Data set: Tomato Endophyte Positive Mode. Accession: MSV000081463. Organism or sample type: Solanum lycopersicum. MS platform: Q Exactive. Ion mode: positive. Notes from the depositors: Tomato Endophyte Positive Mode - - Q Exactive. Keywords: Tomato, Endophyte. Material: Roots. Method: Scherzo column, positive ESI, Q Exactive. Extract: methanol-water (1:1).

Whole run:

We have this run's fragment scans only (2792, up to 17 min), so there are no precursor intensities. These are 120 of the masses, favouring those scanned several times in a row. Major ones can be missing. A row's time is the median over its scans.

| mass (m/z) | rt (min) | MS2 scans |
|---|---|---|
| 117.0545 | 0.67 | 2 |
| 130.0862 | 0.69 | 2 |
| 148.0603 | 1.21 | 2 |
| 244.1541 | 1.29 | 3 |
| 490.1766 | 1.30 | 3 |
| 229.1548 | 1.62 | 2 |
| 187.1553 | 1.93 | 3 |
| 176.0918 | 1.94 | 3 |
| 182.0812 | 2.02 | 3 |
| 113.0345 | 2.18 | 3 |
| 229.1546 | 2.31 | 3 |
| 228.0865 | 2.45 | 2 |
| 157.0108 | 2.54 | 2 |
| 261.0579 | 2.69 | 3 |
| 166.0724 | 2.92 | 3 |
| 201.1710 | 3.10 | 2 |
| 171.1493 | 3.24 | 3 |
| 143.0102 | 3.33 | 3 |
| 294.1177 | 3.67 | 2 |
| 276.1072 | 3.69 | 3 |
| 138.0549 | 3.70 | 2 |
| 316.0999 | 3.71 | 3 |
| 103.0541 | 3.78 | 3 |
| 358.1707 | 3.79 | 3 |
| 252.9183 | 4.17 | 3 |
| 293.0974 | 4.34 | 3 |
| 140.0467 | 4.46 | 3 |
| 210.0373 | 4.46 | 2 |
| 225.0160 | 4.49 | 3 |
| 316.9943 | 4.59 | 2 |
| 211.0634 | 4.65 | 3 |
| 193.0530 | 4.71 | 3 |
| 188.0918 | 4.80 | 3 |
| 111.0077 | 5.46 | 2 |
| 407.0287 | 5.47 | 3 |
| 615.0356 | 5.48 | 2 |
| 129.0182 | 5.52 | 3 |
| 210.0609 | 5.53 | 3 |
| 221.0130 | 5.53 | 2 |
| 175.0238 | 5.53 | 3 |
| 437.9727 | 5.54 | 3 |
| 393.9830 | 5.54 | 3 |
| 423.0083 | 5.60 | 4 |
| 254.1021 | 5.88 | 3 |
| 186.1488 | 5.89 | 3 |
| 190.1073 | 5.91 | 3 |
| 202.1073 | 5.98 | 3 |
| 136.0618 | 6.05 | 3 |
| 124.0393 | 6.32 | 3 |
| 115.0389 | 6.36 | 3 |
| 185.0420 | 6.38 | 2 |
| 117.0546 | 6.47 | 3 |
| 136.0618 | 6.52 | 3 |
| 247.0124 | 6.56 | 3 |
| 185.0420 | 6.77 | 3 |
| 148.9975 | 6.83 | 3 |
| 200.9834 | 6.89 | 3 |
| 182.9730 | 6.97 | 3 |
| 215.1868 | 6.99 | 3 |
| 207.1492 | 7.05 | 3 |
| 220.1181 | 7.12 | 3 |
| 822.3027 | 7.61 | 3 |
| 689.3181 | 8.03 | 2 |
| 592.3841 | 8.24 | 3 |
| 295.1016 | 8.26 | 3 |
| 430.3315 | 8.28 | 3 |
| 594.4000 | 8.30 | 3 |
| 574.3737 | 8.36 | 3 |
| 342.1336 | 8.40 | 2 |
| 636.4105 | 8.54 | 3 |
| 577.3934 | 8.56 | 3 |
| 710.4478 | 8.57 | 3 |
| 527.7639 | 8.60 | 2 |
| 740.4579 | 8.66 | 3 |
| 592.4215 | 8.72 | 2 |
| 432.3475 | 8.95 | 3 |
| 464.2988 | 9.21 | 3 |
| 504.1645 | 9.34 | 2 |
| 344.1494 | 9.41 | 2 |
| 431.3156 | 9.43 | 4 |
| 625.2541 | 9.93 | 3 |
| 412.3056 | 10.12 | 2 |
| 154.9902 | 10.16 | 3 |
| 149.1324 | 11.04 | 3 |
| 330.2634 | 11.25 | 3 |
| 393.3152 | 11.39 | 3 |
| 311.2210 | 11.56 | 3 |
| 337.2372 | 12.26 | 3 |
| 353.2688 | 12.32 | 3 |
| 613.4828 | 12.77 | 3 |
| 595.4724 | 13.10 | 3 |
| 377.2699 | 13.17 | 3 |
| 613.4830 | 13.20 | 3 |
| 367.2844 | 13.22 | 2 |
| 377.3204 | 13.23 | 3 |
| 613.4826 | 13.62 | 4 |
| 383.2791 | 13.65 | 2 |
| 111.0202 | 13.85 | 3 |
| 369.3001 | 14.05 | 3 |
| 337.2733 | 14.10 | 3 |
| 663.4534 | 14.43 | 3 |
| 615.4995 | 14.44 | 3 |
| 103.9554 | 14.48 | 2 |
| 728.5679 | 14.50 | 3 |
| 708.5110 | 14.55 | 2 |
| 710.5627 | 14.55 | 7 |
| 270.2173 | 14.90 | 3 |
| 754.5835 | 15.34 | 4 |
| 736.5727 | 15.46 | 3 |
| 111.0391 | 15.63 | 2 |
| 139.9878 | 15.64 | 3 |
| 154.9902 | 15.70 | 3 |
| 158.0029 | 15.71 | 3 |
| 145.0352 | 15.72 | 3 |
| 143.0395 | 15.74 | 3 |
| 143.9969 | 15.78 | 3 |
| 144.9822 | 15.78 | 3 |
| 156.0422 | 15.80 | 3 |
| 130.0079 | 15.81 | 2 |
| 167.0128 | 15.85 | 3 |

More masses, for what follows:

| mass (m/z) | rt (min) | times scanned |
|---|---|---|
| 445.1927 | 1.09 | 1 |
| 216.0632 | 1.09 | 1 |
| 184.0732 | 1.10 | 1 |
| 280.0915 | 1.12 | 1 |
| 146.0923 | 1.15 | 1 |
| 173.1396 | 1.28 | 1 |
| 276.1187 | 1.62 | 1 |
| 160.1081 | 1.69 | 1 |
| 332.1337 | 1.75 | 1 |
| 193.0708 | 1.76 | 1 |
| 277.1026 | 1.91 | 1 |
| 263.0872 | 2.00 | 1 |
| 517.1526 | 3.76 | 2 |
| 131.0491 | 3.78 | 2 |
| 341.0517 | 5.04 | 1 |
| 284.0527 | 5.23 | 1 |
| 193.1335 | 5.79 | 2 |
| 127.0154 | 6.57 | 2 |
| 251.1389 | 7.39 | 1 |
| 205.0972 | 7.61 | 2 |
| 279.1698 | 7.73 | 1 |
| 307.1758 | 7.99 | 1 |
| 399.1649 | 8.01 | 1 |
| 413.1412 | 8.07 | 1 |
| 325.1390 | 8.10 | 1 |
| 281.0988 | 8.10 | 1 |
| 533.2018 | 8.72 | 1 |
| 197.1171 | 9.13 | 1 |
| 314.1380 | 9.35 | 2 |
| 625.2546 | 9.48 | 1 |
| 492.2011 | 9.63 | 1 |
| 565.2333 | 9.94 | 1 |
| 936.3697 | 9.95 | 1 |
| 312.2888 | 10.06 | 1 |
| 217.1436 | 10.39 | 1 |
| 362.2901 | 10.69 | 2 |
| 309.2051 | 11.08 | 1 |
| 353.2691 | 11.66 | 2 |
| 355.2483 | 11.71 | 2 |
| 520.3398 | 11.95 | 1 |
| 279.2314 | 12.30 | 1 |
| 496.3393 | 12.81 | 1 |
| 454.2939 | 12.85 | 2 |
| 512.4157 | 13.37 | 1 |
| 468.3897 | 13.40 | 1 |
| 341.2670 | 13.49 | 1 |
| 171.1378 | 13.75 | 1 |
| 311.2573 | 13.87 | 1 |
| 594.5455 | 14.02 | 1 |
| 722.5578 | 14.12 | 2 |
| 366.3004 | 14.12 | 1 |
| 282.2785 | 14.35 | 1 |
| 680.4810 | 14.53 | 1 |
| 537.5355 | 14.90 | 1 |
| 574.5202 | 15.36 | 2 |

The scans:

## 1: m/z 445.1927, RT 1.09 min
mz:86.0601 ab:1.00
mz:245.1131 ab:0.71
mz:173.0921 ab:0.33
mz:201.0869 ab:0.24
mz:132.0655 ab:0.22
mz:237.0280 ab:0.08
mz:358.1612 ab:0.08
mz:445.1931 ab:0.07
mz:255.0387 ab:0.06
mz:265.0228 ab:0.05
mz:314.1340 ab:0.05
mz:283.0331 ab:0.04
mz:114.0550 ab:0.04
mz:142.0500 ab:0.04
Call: Tentatively NC(CO)C(=O)N1CC(O)CC1C(=O)N1CC(O)CC1C(=O)N1CC(O)CC1C(=O)O or a related isomer (C18H28N4O9, [M+H]+). Likely class: Carboxylic acids and derivatives.
Peak formulas, by exact mass: 445.1931: C18H29N4O9+ precursor | 358.1612: C15H24N3O7+ | 314.1340: C13H20N3O6+ | 245.1131: C10H17N2O5+ | 201.0869: C8H13N2O4+ | 173.0921: C7H13N2O3+ | 132.0655: C5H10NO3+ | 114.0550: C5H8NO2+ | 86.0601: C4H8NO+

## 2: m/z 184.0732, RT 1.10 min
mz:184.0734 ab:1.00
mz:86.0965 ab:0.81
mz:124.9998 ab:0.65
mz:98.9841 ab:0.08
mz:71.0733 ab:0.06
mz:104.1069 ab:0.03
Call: [M]+ of Phosphocholine (C5H15NO4P); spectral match. C[N+](C)(C)CCOP(=O)(O)O No standard was run, so an isomer is possible. Compound class: Organic nitrogen compounds > Organonitrogen compounds.
Peak formulas, by exact mass: 184.0734: C5H15NO4P+ precursor | 124.9998: C2H6O4P+ | 104.1069: C5H14NO+ choline | 98.9841: H4O4P+ | 86.0965: C5H12N+

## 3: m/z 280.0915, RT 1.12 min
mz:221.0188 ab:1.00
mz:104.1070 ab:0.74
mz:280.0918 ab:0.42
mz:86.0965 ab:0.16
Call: C8H20NO6P, seen as [M+Na]+; assigned to Glycero-3-phosphocholine, C[N+](C)(C)CCOP(=O)([O-])OCC(O)CO. Likely class: Glycerophospholipids.
Possible structures for C8H20NO6P [M+Na]+ (probability): Glycero-3-phosphocholine, C[N+](C)(C)CCOP(=O)([O-])OCC(O)CO (98%) | other (2%)
Peak formulas, by exact mass: 280.0918: C8H20NNaO6P+ precursor | 221.0188: C5H11NaO6P+ from *CCOP(=O)([O-])OCC(O)CO | 104.1070: C5H14NO+ choline | 86.0965: C5H12N+

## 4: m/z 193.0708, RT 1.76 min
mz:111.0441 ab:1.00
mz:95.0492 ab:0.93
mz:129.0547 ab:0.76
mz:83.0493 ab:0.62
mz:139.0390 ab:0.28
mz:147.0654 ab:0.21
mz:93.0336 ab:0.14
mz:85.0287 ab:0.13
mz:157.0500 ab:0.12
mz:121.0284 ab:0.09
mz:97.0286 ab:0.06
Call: Quinic acid, C7H12O6, [M+H]+, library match (level 2). SMILES C1(O)C(O)CC(O)(C(=O)O)CC1O. Compound class: Organooxygen compounds.
Peak formulas, by exact mass: 157.0500: C7H9O4+ | 147.0654: C6H11O4+ | 139.0390: C7H7O3+ | 129.0547: C6H9O3+ | 121.0284: C7H5O2+ | 111.0441: C6H7O2+ | 97.0286: C5H5O2+ | 95.0492: C6H7O+ | 93.0336: C6H5O+ | 85.0287: C4H5O2+ | 83.0493: C5H7O+

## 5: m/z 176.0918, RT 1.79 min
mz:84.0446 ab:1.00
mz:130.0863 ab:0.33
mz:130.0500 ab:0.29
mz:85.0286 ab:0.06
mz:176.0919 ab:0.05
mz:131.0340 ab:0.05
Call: Likely Poly(gamma-ethyl L-glutamate), CCOC(=O)CCC(N)C(=O)O (C7H13NO4, [M+H]+).
Possible structures for C7H13NO4 [M+H]+ (probability): Poly(gamma-ethyl L-glutamate), CCOC(=O)CCC(N)C(=O)O (77%) | other (23%)
Peak formulas, by exact mass: 176.0919: C7H14NO4+ precursor | 131.0340: C5H7O4+ | 130.0863: C6H12NO2+ | 130.0500: C5H8NO3+ | 85.0286: C4H5O2+ | 84.0446: C4H6NO+

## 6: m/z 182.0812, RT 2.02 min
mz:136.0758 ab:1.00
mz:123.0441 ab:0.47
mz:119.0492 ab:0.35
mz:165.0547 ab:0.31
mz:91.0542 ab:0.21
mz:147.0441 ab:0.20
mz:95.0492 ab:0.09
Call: Level 2: Tyrosine | C9H11NO3 | [M+H]+ | NC(Cc1ccc(O)cc1)C(=O)O No standard was run, so an isomer is possible.
Peak formulas, by exact mass: 165.0547: C9H9O3+ | 147.0441: C9H7O2+ | 136.0758: C8H10NO+ | 123.0441: C7H7O2+ | 119.0492: C8H7O+ | 95.0492: C6H7O+ | 91.0542: C7H7+

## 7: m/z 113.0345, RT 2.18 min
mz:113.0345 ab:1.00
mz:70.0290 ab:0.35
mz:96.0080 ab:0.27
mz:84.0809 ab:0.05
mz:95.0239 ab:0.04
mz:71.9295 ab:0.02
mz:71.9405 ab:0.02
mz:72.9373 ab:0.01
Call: [M+H]+ of Uracil (C4H4N2O2); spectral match. c1c[nH]c(=O)[nH]c1=O Regioisomers cannot be ruled out by MS2. (Diazines).
Peak formulas, by exact mass: 113.0345: C4H5N2O2+ precursor | 96.0080: C4H2NO2+ | 95.0239: C4H3N2O+ | 70.0290: C3H4NO+

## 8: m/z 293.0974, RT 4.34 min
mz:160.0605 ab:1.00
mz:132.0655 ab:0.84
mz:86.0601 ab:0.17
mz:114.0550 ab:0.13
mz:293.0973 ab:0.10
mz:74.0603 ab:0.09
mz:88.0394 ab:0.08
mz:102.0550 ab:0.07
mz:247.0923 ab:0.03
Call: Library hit: EDTA; C10H16N2O8; [M+H]+; OC(=O)CN(CCN(CC(=O)O)CC(=O)O)CC(=O)O. A positional isomer or stereoisomer could give the same spectrum.
Peak formulas, by exact mass: 293.0973: C10H17N2O8+ precursor | 247.0923: C9H15N2O6+ | 160.0605: C6H10NO4+ from *CCN(CC(=O)O)CC(=O)O | 132.0655: C5H10NO3+ | 114.0550: C5H8NO2+ | 102.0550: C4H8NO2+ | 88.0394: C3H6NO2+ | 86.0601: C4H8NO+ | 74.0603: C3H8NO+

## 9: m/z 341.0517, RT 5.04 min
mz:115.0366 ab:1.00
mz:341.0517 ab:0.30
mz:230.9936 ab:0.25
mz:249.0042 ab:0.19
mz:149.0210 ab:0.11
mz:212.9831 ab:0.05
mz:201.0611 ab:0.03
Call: Likely O=S(=O)(O)CC1OC(OCC(O)CO)C(O)C(O)C1O or a close isomer (C9H18O10S, [M+Na]+). Likely class: Glycerolipids.
Peak formulas, by exact mass: 341.0517: C9H18NaO10S+ precursor | 249.0042: C6H10NaO7S+ | 115.0366: C3H8NaO3+

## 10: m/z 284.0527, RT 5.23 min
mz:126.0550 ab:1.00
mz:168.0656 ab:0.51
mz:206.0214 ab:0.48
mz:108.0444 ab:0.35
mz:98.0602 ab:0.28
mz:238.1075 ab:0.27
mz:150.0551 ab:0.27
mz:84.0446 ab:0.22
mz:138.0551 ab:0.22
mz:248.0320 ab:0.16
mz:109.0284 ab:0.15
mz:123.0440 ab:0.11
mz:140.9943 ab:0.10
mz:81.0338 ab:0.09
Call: Likely N-Acetyl-D-Glucosamine 6-Phosphate, CC(=O)NC1C(O)OC(COP(=O)(O)O)C(O)C1O (C8H16NO9P, [M+H-H2O]+).
Possible structures for C8H16NO9P [M+H-H2O]+ (probability): N-Acetyl-D-Glucosamine 6-Phosphate, CC(=O)NC1C(O)OC(COP(=O)(O)O)C(O)C1O (75%) | other (25%)
Peak formulas, by exact mass: 248.0320: C8H11NO6P+ | 206.0214: C6H9NO5P+ | 150.0551: C8H8NO2+ | 140.9943: C2H6O5P+ | 138.0551: C7H8NO2+ | 126.0550: C6H8NO2+ | 123.0440: C7H7O2+ | 109.0284: C6H5O2+ | 108.0444: C6H6NO+ | 98.0602: C5H8NO+ | 84.0446: C4H6NO+ | 81.0338: C5H5O+

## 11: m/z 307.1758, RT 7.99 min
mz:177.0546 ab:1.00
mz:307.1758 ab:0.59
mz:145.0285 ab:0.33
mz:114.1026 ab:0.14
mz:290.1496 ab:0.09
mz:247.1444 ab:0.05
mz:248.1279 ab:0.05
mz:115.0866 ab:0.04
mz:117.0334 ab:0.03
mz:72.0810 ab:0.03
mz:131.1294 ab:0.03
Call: Putatively Feruloyl agmatine (C15H22N4O3, [M+H]+): COc1cc(C=CC(=O)NCCCCN=C(N)N)ccc1O.
Peak formulas, by exact mass: 307.1758: C15H23N4O3+ precursor | 177.0546: C10H9O3+ feruloyl acylium | 145.0285: C9H5O2+ | 131.1294: C5H15N4+ from *NCCCCN=C(N)N | 114.1026: C5H12N3+ from *CCCCN=C(N)N | 72.0810: C4H10N+

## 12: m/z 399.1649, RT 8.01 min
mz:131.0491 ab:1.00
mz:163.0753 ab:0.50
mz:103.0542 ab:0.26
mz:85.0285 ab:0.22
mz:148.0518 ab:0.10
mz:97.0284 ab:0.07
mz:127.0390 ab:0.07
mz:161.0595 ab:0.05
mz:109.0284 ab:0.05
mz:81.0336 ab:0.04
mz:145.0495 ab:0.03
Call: Tentatively COc1cc(C=CCO)ccc1OC(CO)COC1OC(CO)C(O)C(O)C1O or a related isomer (C19H28O10, [M+H-H2O]+).
Possible structures for C19H28O10 [M+H-H2O]+ (probability): COc1cc(C=CCO)ccc1OC(CO)COC1OC(CO)C(O)C(O)C1O (14%) | COc1cc(C=CCOC(CO)COC2OC(CO)C(O)C(O)C2O)ccc1O (4%) | other (82%)
Peak formulas, by exact mass: 163.0753: C10H11O2+ | 161.0595: C10H9O2+ | 148.0518: C9H8O2+• | 131.0491: C9H7O+ | 127.0390: C6H7O3+ | 109.0284: C6H5O2+ | 103.0542: C8H7+ | 97.0284: C5H5O2+ | 85.0285: C4H5O2+

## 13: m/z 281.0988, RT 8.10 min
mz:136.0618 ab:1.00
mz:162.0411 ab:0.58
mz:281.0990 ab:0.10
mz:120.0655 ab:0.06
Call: [M+H]+ of C10H12N6O4; best candidate, uncertain: 3-hydroxy-2-(7H-purin-6-ylcarbamoylamino)butanoic acid, CC(O)C(NC(=O)Nc1ncnc2nc[nH]c12)C(=O)O.
Possible structures for C10H12N6O4 [M+H]+ (probability): 3-hydroxy-2-(7H-purin-6-ylcarbamoylamino)butanoic acid, CC(O)C(NC(=O)Nc1ncnc2nc[nH]c12)C(=O)O (66%) | other (34%)
Peak formulas, by exact mass: 281.0990: C10H13N6O4+ precursor | 162.0411: C6H4N5O+ | 136.0618: C5H6N5+ | 120.0655: C4H10NO3+

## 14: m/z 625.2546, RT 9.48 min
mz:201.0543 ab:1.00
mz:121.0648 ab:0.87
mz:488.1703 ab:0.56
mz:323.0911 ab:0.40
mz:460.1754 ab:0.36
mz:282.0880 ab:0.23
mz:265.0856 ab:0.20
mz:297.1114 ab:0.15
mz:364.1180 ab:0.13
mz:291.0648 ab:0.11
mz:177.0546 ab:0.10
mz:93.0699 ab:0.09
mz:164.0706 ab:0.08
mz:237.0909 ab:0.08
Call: Tentatively Cannabisin D, COc1cc(C2c3cc(O)c(OC)cc3C=C(C(=O)NCCc3ccc(O)cc3)C2C(=O)NCCc2ccc(O)cc2)ccc1O or a related isomer (C36H36N2O8, [M+H]+).
Possible structures for C36H36N2O8 [M+H]+ (probability): Cannabisin D, COc1cc(C2c3cc(O)c(OC)cc3C=C(C(=O)NCCc3ccc(O)cc3)C2C(=O)NCCc2ccc(O)cc2)ccc1O (32%) | COc1cc(C2c3cc(O)c(OC)cc3C(=CC(=O)NCCc3ccc(O)cc3)C2C(=O)NCCc2ccc(O)cc2)ccc1O (8%) | Grossamide or its isomer, COc1cc(C2Oc3c(OC)cc(C=CC(=O)NCCc4ccc(O)cc4)cc3C2C(=O)NCCc2ccc(O)cc2)ccc1O (6%) | Heliotropamide, COc1cc(C=C2C(=O)N(CCc3ccc(O)cc3)C(c3ccc(O)c(OC)c3)C2C(=O)NCCc2ccc(O)cc2)ccc1O (3%) | COc1cc(C=C(C(=O)NCCc2ccc(O)cc2)C(=Cc2ccc(O)c(OC)c2)C(=O)NCCc2ccc(O)cc2)ccc1O (3%) | other (48%)
Peak formulas, by exact mass: 488.1703: C28H26NO7+ | 460.1754: C27H26NO6+ | 364.1180: C21H18NO5+ | 323.0911: C19H15O5+ | 297.1114: C18H17O4+ | 291.0648: C18H11O4+ | 282.0880: C17H14O4+• | 265.0856: C17H13O3+ | 237.0909: C16H13O2+ | 201.0543: C12H9O3+ | 177.0546: C10H9O3+ | 164.0706: C9H10NO2+ | 121.0648: C8H9O+ | 93.0699: C7H9+

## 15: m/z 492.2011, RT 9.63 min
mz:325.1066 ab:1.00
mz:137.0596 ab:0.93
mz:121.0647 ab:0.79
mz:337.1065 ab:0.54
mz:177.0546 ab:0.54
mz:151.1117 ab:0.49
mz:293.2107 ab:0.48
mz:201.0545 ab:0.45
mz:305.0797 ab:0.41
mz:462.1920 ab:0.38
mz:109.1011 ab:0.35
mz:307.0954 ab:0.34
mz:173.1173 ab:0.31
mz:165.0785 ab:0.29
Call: Tentatively COc1cc(C2Oc3c(OC)cc(C=CC(=O)NCCc4ccc(O)cc4)cc3C2CO)ccc1O or a related isomer (C28H29NO7, [M+H]+).
Possible structures for C28H29NO7 [M+H]+ (probability): COc1cc(C2Oc3c(OC)cc(C=CC(=O)NCCc4ccc(O)cc4)cc3C2CO)ccc1O (40%) | other (60%)
Peak formulas, by exact mass: 462.1920: C27H28NO6+ | 337.1065: C20H17O5+ | 325.1066: C19H17O5+ | 307.0954: C19H15O4+ | 305.0797: C19H13O4+ | 201.0545: C12H9O3+ | 177.0546: C10H9O3+ | 173.1173: C9H17O3+ | 165.0785: C9H11NO2+• | 151.1117: C10H15O+ | 137.0596: C8H9O2+ | 121.0647: C8H9O+ | 109.1011: C8H13+

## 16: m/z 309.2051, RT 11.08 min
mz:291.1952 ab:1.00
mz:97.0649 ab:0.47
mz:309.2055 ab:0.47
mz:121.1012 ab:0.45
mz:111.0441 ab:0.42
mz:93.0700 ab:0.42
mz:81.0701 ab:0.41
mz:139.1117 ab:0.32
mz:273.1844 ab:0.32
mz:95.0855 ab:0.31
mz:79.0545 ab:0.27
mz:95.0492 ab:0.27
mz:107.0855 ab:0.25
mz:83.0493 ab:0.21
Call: Tentatively the lipid FA 18:4;O2 (C18H28O4, [M+H]+).
Peak formulas, by exact mass: 309.2055: C18H29O4+ precursor | 291.1952: C18H27O3+ | 273.1844: C18H25O2+ | 139.1117: C9H15O+ | 121.1012: C9H13+ | 111.0441: C6H7O2+ | 107.0855: C8H11+ | 97.0649: C6H9O+ | 95.0855: C7H11+ | 95.0492: C6H7O+ | 93.0700: C7H9+ | 83.0493: C5H7O+ | 81.0701: C6H9+ | 79.0545: C6H7+

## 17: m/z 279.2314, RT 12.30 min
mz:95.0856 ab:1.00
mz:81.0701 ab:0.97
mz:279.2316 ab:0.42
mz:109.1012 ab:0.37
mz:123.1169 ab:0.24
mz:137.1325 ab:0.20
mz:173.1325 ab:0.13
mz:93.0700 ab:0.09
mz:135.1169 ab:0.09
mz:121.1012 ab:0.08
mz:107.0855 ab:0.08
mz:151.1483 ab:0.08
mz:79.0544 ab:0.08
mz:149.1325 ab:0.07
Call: [M+H]+ of FA 18:3, C18H30O2; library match, given at the level the spectrum supports.
Peak formulas, by exact mass: 279.2316: C18H31O2+ precursor | 151.1483: C11H19+ | 149.1325: C11H17+ | 137.1325: C10H17+ | 135.1169: C10H15+ | 123.1169: C9H15+ | 121.1012: C9H13+ | 109.1012: C8H13+ | 107.0855: C8H11+ | 95.0856: C7H11+ | 93.0700: C7H9+ | 81.0701: C6H9+ | 79.0544: C6H7+

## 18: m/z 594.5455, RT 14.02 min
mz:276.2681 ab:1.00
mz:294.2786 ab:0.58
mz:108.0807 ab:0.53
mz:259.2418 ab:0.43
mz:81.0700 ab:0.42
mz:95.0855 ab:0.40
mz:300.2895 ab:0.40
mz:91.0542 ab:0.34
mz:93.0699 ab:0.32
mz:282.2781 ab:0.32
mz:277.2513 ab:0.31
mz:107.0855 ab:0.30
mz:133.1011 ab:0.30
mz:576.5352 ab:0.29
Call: Likely the lipid Cer 37:2;O3 (C37H71NO4, [M+H]+).
Peak formulas, by exact mass: 576.5352: C37H70NO3+ | 300.2895: C18H38NO2+ | 294.2786: C19H36NO+ | 282.2781: C18H36NO+ | 276.2681: C19H34N+ | 259.2418: C19H31+ | 133.1011: C10H13+ | 108.0807: C7H10N+ | 107.0855: C8H11+ | 95.0855: C7H11+ | 93.0699: C7H9+ | 91.0542: C7H7+ | 81.0700: C6H9+

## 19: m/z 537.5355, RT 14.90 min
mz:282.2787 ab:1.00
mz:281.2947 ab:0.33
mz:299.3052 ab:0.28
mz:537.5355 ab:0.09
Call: Likely N-[2-(hexadecanoylamino)ethyl]hexadecanamide, CCCCCCCCCCCCCCCC(=O)NCCNC(=O)CCCCCCCCCCCCCCC or a close isomer (C34H68N2O2, [M+H]+). Likely class: Fatty Acyls.
Peak formulas, by exact mass: 537.5355: C34H69N2O2+ precursor | 299.3052: C18H39N2O+ | 282.2787: C18H36NO+ | 281.2947: C18H37N2+

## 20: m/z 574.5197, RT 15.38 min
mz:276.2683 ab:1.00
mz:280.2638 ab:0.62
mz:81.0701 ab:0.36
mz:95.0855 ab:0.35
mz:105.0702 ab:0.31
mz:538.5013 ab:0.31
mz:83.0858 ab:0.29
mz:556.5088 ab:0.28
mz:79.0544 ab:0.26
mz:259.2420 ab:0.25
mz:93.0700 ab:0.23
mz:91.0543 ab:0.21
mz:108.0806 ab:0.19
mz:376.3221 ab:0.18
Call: Likely the lipid Cer 37:4;O2 (C37H67NO3, [M+H]+).
Peak formulas, by exact mass: 556.5088: C37H66NO2+ | 376.3221: C24H42NO2+ | 280.2638: C18H34NO+ | 276.2683: C19H34N+ | 259.2420: C19H31+ | 108.0806: C7H10N+ | 105.0702: C8H9+ | 95.0855: C7H11+ | 93.0700: C7H9+ | 91.0543: C7H7+ | 83.0858: C6H11+ | 81.0701: C6H9+ | 79.0544: C6H7+

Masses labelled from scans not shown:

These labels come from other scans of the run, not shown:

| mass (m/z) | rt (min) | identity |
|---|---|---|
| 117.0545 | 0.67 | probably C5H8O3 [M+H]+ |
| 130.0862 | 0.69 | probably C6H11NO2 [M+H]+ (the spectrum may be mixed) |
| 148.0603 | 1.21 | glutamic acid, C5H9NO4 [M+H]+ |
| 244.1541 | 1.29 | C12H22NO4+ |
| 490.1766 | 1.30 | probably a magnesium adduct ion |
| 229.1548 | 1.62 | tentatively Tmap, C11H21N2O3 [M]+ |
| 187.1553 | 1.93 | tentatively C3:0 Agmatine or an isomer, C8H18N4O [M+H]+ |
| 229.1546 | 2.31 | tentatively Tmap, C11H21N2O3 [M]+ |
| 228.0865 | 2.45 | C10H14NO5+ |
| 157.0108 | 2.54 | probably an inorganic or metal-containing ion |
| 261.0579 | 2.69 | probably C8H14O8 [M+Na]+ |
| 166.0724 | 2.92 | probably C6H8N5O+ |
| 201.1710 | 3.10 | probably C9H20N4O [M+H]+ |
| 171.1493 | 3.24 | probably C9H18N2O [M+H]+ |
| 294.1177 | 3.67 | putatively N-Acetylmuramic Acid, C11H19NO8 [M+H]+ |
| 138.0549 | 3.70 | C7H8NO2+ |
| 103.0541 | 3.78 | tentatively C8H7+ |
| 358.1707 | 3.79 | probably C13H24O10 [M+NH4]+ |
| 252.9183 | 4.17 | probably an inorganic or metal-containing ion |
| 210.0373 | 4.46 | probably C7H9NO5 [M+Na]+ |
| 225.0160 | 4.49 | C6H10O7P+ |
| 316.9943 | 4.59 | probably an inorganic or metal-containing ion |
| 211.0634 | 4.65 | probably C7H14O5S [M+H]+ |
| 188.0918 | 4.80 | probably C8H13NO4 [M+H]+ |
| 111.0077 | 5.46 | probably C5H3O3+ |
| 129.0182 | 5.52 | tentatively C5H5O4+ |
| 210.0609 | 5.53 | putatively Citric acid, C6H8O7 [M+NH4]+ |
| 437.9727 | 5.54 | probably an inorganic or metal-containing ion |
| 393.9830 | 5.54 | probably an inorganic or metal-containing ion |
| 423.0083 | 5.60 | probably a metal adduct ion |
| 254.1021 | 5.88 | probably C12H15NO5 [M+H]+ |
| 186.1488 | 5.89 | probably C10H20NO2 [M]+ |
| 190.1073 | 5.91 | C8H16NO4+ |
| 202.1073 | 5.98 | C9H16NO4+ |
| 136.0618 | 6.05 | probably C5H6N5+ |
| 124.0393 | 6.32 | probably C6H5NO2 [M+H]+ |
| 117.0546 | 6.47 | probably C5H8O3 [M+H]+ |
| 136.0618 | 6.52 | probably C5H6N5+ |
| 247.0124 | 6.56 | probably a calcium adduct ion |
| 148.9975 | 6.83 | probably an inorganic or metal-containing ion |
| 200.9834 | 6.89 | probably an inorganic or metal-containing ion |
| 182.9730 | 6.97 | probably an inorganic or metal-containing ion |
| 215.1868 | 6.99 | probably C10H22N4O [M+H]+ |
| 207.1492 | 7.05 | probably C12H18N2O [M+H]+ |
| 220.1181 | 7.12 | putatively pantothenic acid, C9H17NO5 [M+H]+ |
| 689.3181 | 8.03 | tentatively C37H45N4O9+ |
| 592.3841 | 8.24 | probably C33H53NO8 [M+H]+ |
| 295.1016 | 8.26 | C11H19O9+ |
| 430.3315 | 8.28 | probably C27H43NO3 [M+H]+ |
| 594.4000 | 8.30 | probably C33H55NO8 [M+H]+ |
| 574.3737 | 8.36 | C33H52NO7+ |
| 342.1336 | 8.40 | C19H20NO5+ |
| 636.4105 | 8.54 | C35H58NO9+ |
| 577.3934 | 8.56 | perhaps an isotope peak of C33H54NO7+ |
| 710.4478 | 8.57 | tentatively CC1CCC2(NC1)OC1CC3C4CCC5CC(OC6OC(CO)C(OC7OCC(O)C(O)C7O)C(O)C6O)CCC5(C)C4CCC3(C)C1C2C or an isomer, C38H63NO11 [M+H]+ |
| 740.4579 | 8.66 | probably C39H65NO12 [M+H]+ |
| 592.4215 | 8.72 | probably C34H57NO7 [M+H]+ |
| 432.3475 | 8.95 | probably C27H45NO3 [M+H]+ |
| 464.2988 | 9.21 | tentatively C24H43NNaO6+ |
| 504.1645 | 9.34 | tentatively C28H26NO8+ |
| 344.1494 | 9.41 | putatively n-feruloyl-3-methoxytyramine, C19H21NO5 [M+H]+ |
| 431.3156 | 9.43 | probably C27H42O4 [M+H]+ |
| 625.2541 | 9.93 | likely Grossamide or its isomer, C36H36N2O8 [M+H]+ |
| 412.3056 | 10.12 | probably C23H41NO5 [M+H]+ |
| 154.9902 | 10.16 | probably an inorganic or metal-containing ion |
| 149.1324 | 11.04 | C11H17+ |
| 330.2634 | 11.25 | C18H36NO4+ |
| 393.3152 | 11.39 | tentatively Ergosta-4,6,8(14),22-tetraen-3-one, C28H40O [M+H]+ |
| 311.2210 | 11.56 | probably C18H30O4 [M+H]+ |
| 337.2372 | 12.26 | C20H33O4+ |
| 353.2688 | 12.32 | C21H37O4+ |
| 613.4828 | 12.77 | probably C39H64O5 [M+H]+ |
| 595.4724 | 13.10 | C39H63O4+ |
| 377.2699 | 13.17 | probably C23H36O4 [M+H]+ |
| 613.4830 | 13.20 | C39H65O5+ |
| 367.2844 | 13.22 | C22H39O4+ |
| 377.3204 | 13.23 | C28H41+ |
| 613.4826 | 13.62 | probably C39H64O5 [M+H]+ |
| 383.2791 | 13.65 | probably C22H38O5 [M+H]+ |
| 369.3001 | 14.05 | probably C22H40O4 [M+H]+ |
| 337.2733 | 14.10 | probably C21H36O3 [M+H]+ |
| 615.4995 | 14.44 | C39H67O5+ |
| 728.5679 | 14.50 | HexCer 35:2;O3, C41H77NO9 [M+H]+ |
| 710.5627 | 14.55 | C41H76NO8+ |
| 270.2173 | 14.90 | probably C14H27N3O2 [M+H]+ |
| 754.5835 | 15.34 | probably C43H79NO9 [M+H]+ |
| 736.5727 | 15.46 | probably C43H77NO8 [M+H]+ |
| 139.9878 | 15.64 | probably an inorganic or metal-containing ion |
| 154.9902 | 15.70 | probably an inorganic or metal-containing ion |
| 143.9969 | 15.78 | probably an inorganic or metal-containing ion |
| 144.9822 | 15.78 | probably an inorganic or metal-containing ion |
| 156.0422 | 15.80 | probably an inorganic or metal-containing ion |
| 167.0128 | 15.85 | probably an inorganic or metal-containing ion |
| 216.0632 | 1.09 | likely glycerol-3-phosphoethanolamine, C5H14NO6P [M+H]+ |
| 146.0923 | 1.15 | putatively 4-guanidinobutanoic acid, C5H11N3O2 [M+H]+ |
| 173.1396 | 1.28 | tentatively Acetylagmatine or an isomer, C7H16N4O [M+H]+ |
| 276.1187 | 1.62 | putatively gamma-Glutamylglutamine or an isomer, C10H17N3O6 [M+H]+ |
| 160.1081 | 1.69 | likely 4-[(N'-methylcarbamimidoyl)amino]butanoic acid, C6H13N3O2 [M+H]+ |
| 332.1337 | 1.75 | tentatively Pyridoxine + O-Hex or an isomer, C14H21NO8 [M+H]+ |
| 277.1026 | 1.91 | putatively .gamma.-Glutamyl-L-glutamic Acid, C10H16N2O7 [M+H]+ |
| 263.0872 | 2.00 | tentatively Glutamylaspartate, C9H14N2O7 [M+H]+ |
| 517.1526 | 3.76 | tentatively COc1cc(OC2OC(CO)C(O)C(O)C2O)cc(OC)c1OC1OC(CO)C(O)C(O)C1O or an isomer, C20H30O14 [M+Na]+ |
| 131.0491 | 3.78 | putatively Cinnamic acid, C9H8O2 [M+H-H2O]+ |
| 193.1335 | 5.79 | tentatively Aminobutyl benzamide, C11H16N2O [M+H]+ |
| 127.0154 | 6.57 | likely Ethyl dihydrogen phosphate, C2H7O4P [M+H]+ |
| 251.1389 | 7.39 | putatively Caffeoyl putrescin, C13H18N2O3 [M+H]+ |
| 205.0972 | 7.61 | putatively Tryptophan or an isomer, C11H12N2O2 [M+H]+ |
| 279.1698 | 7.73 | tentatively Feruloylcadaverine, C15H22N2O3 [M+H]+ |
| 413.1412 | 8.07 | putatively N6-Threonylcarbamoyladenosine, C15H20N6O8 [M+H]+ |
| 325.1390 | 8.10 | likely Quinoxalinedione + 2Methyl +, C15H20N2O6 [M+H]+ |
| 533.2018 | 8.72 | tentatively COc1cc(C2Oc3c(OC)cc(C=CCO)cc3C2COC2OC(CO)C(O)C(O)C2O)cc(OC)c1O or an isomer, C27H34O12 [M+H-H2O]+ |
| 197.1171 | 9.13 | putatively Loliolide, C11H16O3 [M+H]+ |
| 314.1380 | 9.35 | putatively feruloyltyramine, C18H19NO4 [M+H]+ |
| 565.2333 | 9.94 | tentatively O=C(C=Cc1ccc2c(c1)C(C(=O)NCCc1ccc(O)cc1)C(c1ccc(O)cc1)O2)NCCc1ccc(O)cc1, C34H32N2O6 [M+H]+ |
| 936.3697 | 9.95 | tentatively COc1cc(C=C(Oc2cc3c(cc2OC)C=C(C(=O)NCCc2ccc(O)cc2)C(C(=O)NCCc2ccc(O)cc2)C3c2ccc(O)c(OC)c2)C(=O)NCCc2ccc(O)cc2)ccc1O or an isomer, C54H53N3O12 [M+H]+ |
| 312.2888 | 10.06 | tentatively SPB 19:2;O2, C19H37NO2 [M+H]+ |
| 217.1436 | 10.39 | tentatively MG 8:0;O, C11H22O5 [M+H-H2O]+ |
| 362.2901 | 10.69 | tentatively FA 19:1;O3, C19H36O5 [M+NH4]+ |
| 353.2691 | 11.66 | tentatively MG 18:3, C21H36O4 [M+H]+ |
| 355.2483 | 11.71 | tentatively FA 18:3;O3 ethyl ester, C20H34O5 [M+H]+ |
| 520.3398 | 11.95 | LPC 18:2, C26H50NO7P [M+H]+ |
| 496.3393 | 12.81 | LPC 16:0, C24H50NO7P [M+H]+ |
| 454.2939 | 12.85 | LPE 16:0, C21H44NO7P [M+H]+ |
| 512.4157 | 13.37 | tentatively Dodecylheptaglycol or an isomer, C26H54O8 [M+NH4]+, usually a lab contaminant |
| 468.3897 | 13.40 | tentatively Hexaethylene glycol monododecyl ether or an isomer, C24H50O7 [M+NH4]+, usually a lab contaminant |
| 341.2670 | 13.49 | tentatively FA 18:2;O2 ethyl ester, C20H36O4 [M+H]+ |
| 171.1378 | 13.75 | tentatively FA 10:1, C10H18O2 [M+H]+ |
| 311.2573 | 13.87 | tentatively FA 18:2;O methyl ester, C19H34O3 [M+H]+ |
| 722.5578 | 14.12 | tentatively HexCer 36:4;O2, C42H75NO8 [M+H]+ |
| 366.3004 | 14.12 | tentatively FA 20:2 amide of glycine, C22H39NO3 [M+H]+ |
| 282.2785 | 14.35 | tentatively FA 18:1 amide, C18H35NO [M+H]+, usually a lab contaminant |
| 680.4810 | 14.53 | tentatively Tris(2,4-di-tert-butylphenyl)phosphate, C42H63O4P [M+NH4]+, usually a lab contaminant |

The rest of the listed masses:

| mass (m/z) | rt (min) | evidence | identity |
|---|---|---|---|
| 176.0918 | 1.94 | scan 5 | likely Poly(gamma-ethyl L-glutamate), C7H13NO4 [M+H]+ |
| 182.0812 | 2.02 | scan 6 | putatively Tyrosine, C9H11NO3 [M+H]+ |
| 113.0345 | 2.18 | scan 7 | putatively Uracil, C4H4N2O2 [M+H]+ |
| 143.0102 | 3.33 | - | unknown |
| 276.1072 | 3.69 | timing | probably [M+H-H2O]+ of the molecule that gives 294.1177 (putatively N-Acetylmuramic Acid) |
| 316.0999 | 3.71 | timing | probably [M+Na]+ of the molecule that gives 294.1177 (putatively N-Acetylmuramic Acid) |
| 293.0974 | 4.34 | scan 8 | putatively EDTA, C10H16N2O8 [M+H]+, usually a lab contaminant |
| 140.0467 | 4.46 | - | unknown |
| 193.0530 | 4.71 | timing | probably [M+H-H2O]+ of the molecule that gives 211.0634 (C7H14O5S) |
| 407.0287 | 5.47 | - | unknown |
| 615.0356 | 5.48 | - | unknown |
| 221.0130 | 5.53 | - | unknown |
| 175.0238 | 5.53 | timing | probably [M+H-H2O]+ of the molecule that gives 210.0609 (putatively Citric acid) |
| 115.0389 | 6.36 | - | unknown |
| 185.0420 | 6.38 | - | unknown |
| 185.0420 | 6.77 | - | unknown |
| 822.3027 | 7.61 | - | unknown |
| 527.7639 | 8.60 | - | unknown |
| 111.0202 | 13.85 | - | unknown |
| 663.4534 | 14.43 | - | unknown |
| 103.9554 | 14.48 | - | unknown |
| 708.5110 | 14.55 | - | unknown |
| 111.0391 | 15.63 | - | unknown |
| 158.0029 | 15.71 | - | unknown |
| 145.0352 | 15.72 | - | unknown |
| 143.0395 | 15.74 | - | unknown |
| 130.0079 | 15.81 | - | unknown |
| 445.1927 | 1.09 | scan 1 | tentatively NC(CO)C(=O)N1CC(O)CC1C(=O)N1CC(O)CC1C(=O)N1CC(O)CC1C(=O)O or an isomer, C18H28N4O9 [M+H]+ |
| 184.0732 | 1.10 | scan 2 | putatively Phosphocholine, C5H15NO4P [M]+ |
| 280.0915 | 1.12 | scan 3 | Glycero-3-phosphocholine, C8H20NO6P [M+Na]+ |
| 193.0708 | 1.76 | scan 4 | putatively Quinic acid, C7H12O6 [M+H]+ |
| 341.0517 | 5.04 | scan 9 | likely O=S(=O)(O)CC1OC(OCC(O)CO)C(O)C(O)C1O or an isomer, C9H18O10S [M+Na]+ |
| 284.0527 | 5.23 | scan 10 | likely N-Acetyl-D-Glucosamine 6-Phosphate, C8H16NO9P [M+H-H2O]+ |
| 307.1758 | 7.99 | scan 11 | putatively Feruloyl agmatine, C15H22N4O3 [M+H]+ |
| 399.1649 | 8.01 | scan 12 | tentatively COc1cc(C=CCO)ccc1OC(CO)COC1OC(CO)C(O)C(O)C1O or an isomer, C19H28O10 [M+H-H2O]+ |
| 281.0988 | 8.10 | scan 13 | tentatively 3-hydroxy-2-(7H-purin-6-ylcarbamoylamino)butanoic acid, C10H12N6O4 [M+H]+ |
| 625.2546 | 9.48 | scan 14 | tentatively Cannabisin D or an isomer, C36H36N2O8 [M+H]+ |
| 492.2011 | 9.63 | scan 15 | tentatively COc1cc(C2Oc3c(OC)cc(C=CC(=O)NCCc4ccc(O)cc4)cc3C2CO)ccc1O or an isomer, C28H29NO7 [M+H]+ |
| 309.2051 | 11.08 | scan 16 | tentatively FA 18:4;O2, C18H28O4 [M+H]+ |
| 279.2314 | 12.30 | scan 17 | putatively FA 18:3, C18H30O2 [M+H]+ |
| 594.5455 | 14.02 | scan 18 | likely Cer 37:2;O3, C37H71NO4 [M+H]+ |
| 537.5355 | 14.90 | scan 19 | likely N-[2-(hexadecanoylamino)ethyl]hexadecanamide or an isomer, C34H68N2O2 [M+H]+, usually a lab contaminant |
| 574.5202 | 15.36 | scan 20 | likely Cer 37:4;O2, C37H67NO3 [M+H]+ |

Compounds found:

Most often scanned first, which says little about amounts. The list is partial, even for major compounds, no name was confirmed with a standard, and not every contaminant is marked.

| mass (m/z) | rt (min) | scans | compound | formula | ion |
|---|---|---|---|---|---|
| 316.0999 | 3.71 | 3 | putatively N-Acetylmuramic Acid | C11H19NO8 | probably [M+Na]+ |
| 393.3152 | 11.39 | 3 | tentatively Ergosta-4,6,8(14),22-tetraen-3-one | C28H40O | [M+H]+ |
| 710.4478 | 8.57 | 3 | tentatively CC1CCC2(NC1)OC1CC3C4CCC5CC(OC6OC(CO)C(OC7OCC(O)C(O)C7O)C(O)C6O)CCC5(C)C4CCC3(C)C1C2C or an isomer | C38H63NO11 | [M+H]+ |
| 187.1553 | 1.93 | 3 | tentatively C3:0 Agmatine or an isomer | C8H18N4O | [M+H]+ |
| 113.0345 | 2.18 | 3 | putatively Uracil | C4H4N2O2 | [M+H]+ |
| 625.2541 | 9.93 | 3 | likely Grossamide or its isomer | C36H36N2O8 | [M+H]+ |
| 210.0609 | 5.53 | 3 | putatively Citric acid | C6H8O7 | [M+NH4]+ |
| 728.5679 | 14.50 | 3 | HexCer 35:2;O3 | C41H77NO9 | [M+H]+ |
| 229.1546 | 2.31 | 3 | tentatively Tmap | C11H21N2O3 | [M]+ |
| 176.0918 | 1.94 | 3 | likely Poly(gamma-ethyl L-glutamate) | C7H13NO4 | [M+H]+ |
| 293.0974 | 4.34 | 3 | putatively EDTA, usually a lab contaminant | C10H16N2O8 | [M+H]+ |
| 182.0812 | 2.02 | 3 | putatively Tyrosine | C9H11NO3 | [M+H]+ |
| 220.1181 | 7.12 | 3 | putatively pantothenic acid | C9H17NO5 | [M+H]+ |
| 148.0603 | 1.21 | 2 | glutamic acid | C5H9NO4 | [M+H]+ |
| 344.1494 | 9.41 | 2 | putatively n-feruloyl-3-methoxytyramine | C19H21NO5 | [M+H]+ |
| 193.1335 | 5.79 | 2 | tentatively Aminobutyl benzamide | C11H16N2O | [M+H]+ |
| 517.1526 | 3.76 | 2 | tentatively COc1cc(OC2OC(CO)C(O)C(O)C2O)cc(OC)c1OC1OC(CO)C(O)C(O)C1O or an isomer | C20H30O14 | [M+Na]+ |
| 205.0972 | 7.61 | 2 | putatively Tryptophan or an isomer | C11H12N2O2 | [M+H]+ |
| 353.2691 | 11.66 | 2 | tentatively MG 18:3 | C21H36O4 | [M+H]+ |
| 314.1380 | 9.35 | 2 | putatively feruloyltyramine | C18H19NO4 | [M+H]+ |
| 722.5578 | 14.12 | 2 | tentatively HexCer 36:4;O2 | C42H75NO8 | [M+H]+ |
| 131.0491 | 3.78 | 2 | putatively Cinnamic acid | C9H8O2 | [M+H-H2O]+ |
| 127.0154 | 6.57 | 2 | likely Ethyl dihydrogen phosphate | C2H7O4P | [M+H]+ |
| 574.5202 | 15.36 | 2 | likely Cer 37:4;O2 | C37H67NO3 | [M+H]+ |
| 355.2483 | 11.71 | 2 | tentatively FA 18:3;O3 ethyl ester | C20H34O5 | [M+H]+ |
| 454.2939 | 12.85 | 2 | LPE 16:0 | C21H44NO7P | [M+H]+ |
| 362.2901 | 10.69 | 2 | tentatively FA 19:1;O3 | C19H36O5 | [M+NH4]+ |
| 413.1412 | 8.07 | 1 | putatively N6-Threonylcarbamoyladenosine | C15H20N6O8 | [M+H]+ |
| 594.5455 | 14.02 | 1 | likely Cer 37:2;O3 | C37H71NO4 | [M+H]+ |
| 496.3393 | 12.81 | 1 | LPC 16:0 | C24H50NO7P | [M+H]+ |
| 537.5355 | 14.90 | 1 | likely N-[2-(hexadecanoylamino)ethyl]hexadecanamide or an isomer, usually a lab contaminant | C34H68N2O2 | [M+H]+ |
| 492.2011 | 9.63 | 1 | tentatively COc1cc(C2Oc3c(OC)cc(C=CC(=O)NCCc4ccc(O)cc4)cc3C2CO)ccc1O or an isomer | C28H29NO7 | [M+H]+ |
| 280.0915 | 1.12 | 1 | Glycero-3-phosphocholine | C8H20NO6P | [M+Na]+ |
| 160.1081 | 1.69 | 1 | likely 4-[(N'-methylcarbamimidoyl)amino]butanoic acid | C6H13N3O2 | [M+H]+ |
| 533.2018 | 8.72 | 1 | tentatively COc1cc(C2Oc3c(OC)cc(C=CCO)cc3C2COC2OC(CO)C(O)C(O)C2O)cc(OC)c1O or an isomer | C27H34O12 | [M+H-H2O]+ |
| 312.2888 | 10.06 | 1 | tentatively SPB 19:2;O2 | C19H37NO2 | [M+H]+ |
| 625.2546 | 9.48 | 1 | tentatively Cannabisin D or an isomer | C36H36N2O8 | [M+H]+ |
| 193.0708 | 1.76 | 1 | putatively Quinic acid | C7H12O6 | [M+H]+ |
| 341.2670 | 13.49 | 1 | tentatively FA 18:2;O2 ethyl ester | C20H36O4 | [M+H]+ |
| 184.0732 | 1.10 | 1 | putatively Phosphocholine | C5H15NO4P | [M]+ |
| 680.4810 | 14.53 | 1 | tentatively Tris(2,4-di-tert-butylphenyl)phosphate, usually a lab contaminant | C42H63O4P | [M+NH4]+ |
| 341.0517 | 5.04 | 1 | likely O=S(=O)(O)CC1OC(OCC(O)CO)C(O)C(O)C1O or an isomer | C9H18O10S | [M+Na]+ |
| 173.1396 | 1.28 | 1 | tentatively Acetylagmatine or an isomer | C7H16N4O | [M+H]+ |
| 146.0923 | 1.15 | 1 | putatively 4-guanidinobutanoic acid | C5H11N3O2 | [M+H]+ |
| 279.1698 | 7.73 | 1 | tentatively Feruloylcadaverine | C15H22N2O3 | [M+H]+ |
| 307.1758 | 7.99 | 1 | putatively Feruloyl agmatine | C15H22N4O3 | [M+H]+ |
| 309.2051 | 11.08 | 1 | tentatively FA 18:4;O2 | C18H28O4 | [M+H]+ |
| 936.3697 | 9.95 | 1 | tentatively COc1cc(C=C(Oc2cc3c(cc2OC)C=C(C(=O)NCCc2ccc(O)cc2)C(C(=O)NCCc2ccc(O)cc2)C3c2ccc(O)c(OC)c2)C(=O)NCCc2ccc(O)cc2)ccc1O or an isomer | C54H53N3O12 | [M+H]+ |
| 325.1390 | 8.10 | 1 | likely Quinoxalinedione + 2Methyl + | C15H20N2O6 | [M+H]+ |
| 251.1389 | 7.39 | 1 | putatively Caffeoyl putrescin | C13H18N2O3 | [M+H]+ |
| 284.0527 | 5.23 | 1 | likely N-Acetyl-D-Glucosamine 6-Phosphate | C8H16NO9P | [M+H-H2O]+ |
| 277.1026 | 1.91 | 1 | putatively .gamma.-Glutamyl-L-glutamic Acid | C10H16N2O7 | [M+H]+ |
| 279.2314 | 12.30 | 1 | putatively FA 18:3 | C18H30O2 | [M+H]+ |
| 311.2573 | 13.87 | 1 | tentatively FA 18:2;O methyl ester | C19H34O3 | [M+H]+ |
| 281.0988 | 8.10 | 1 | tentatively 3-hydroxy-2-(7H-purin-6-ylcarbamoylamino)butanoic acid | C10H12N6O4 | [M+H]+ |
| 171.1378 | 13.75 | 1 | tentatively FA 10:1 | C10H18O2 | [M+H]+ |
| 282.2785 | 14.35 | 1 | tentatively FA 18:1 amide, usually a lab contaminant | C18H35NO | [M+H]+ |
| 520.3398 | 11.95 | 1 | LPC 18:2 | C26H50NO7P | [M+H]+ |
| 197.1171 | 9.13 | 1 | putatively Loliolide | C11H16O3 | [M+H]+ |
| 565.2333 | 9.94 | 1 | tentatively O=C(C=Cc1ccc2c(c1)C(C(=O)NCCc1ccc(O)cc1)C(c1ccc(O)cc1)O2)NCCc1ccc(O)cc1 | C34H32N2O6 | [M+H]+ |
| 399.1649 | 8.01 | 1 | tentatively COc1cc(C=CCO)ccc1OC(CO)COC1OC(CO)C(O)C(O)C1O or an isomer | C19H28O10 | [M+H-H2O]+ |
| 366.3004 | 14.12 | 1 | tentatively FA 20:2 amide of glycine | C22H39NO3 | [M+H]+ |
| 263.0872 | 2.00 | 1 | tentatively Glutamylaspartate | C9H14N2O7 | [M+H]+ |
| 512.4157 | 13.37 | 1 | tentatively Dodecylheptaglycol or an isomer, usually a lab contaminant | C26H54O8 | [M+NH4]+ |
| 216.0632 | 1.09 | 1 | likely glycerol-3-phosphoethanolamine | C5H14NO6P | [M+H]+ |
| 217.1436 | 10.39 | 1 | tentatively MG 8:0;O | C11H22O5 | [M+H-H2O]+ |
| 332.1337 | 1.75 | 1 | tentatively Pyridoxine + O-Hex or an isomer | C14H21NO8 | [M+H]+ |
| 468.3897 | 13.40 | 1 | tentatively Hexaethylene glycol monododecyl ether or an isomer, usually a lab contaminant | C24H50O7 | [M+NH4]+ |
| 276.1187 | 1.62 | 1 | putatively gamma-Glutamylglutamine or an isomer | C10H17N3O6 | [M+H]+ |
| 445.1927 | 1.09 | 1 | tentatively NC(CO)C(=O)N1CC(O)CC1C(=O)N1CC(O)CC1C(=O)N1CC(O)CC1C(=O)O or an isomer | C18H28N4O9 | [M+H]+ |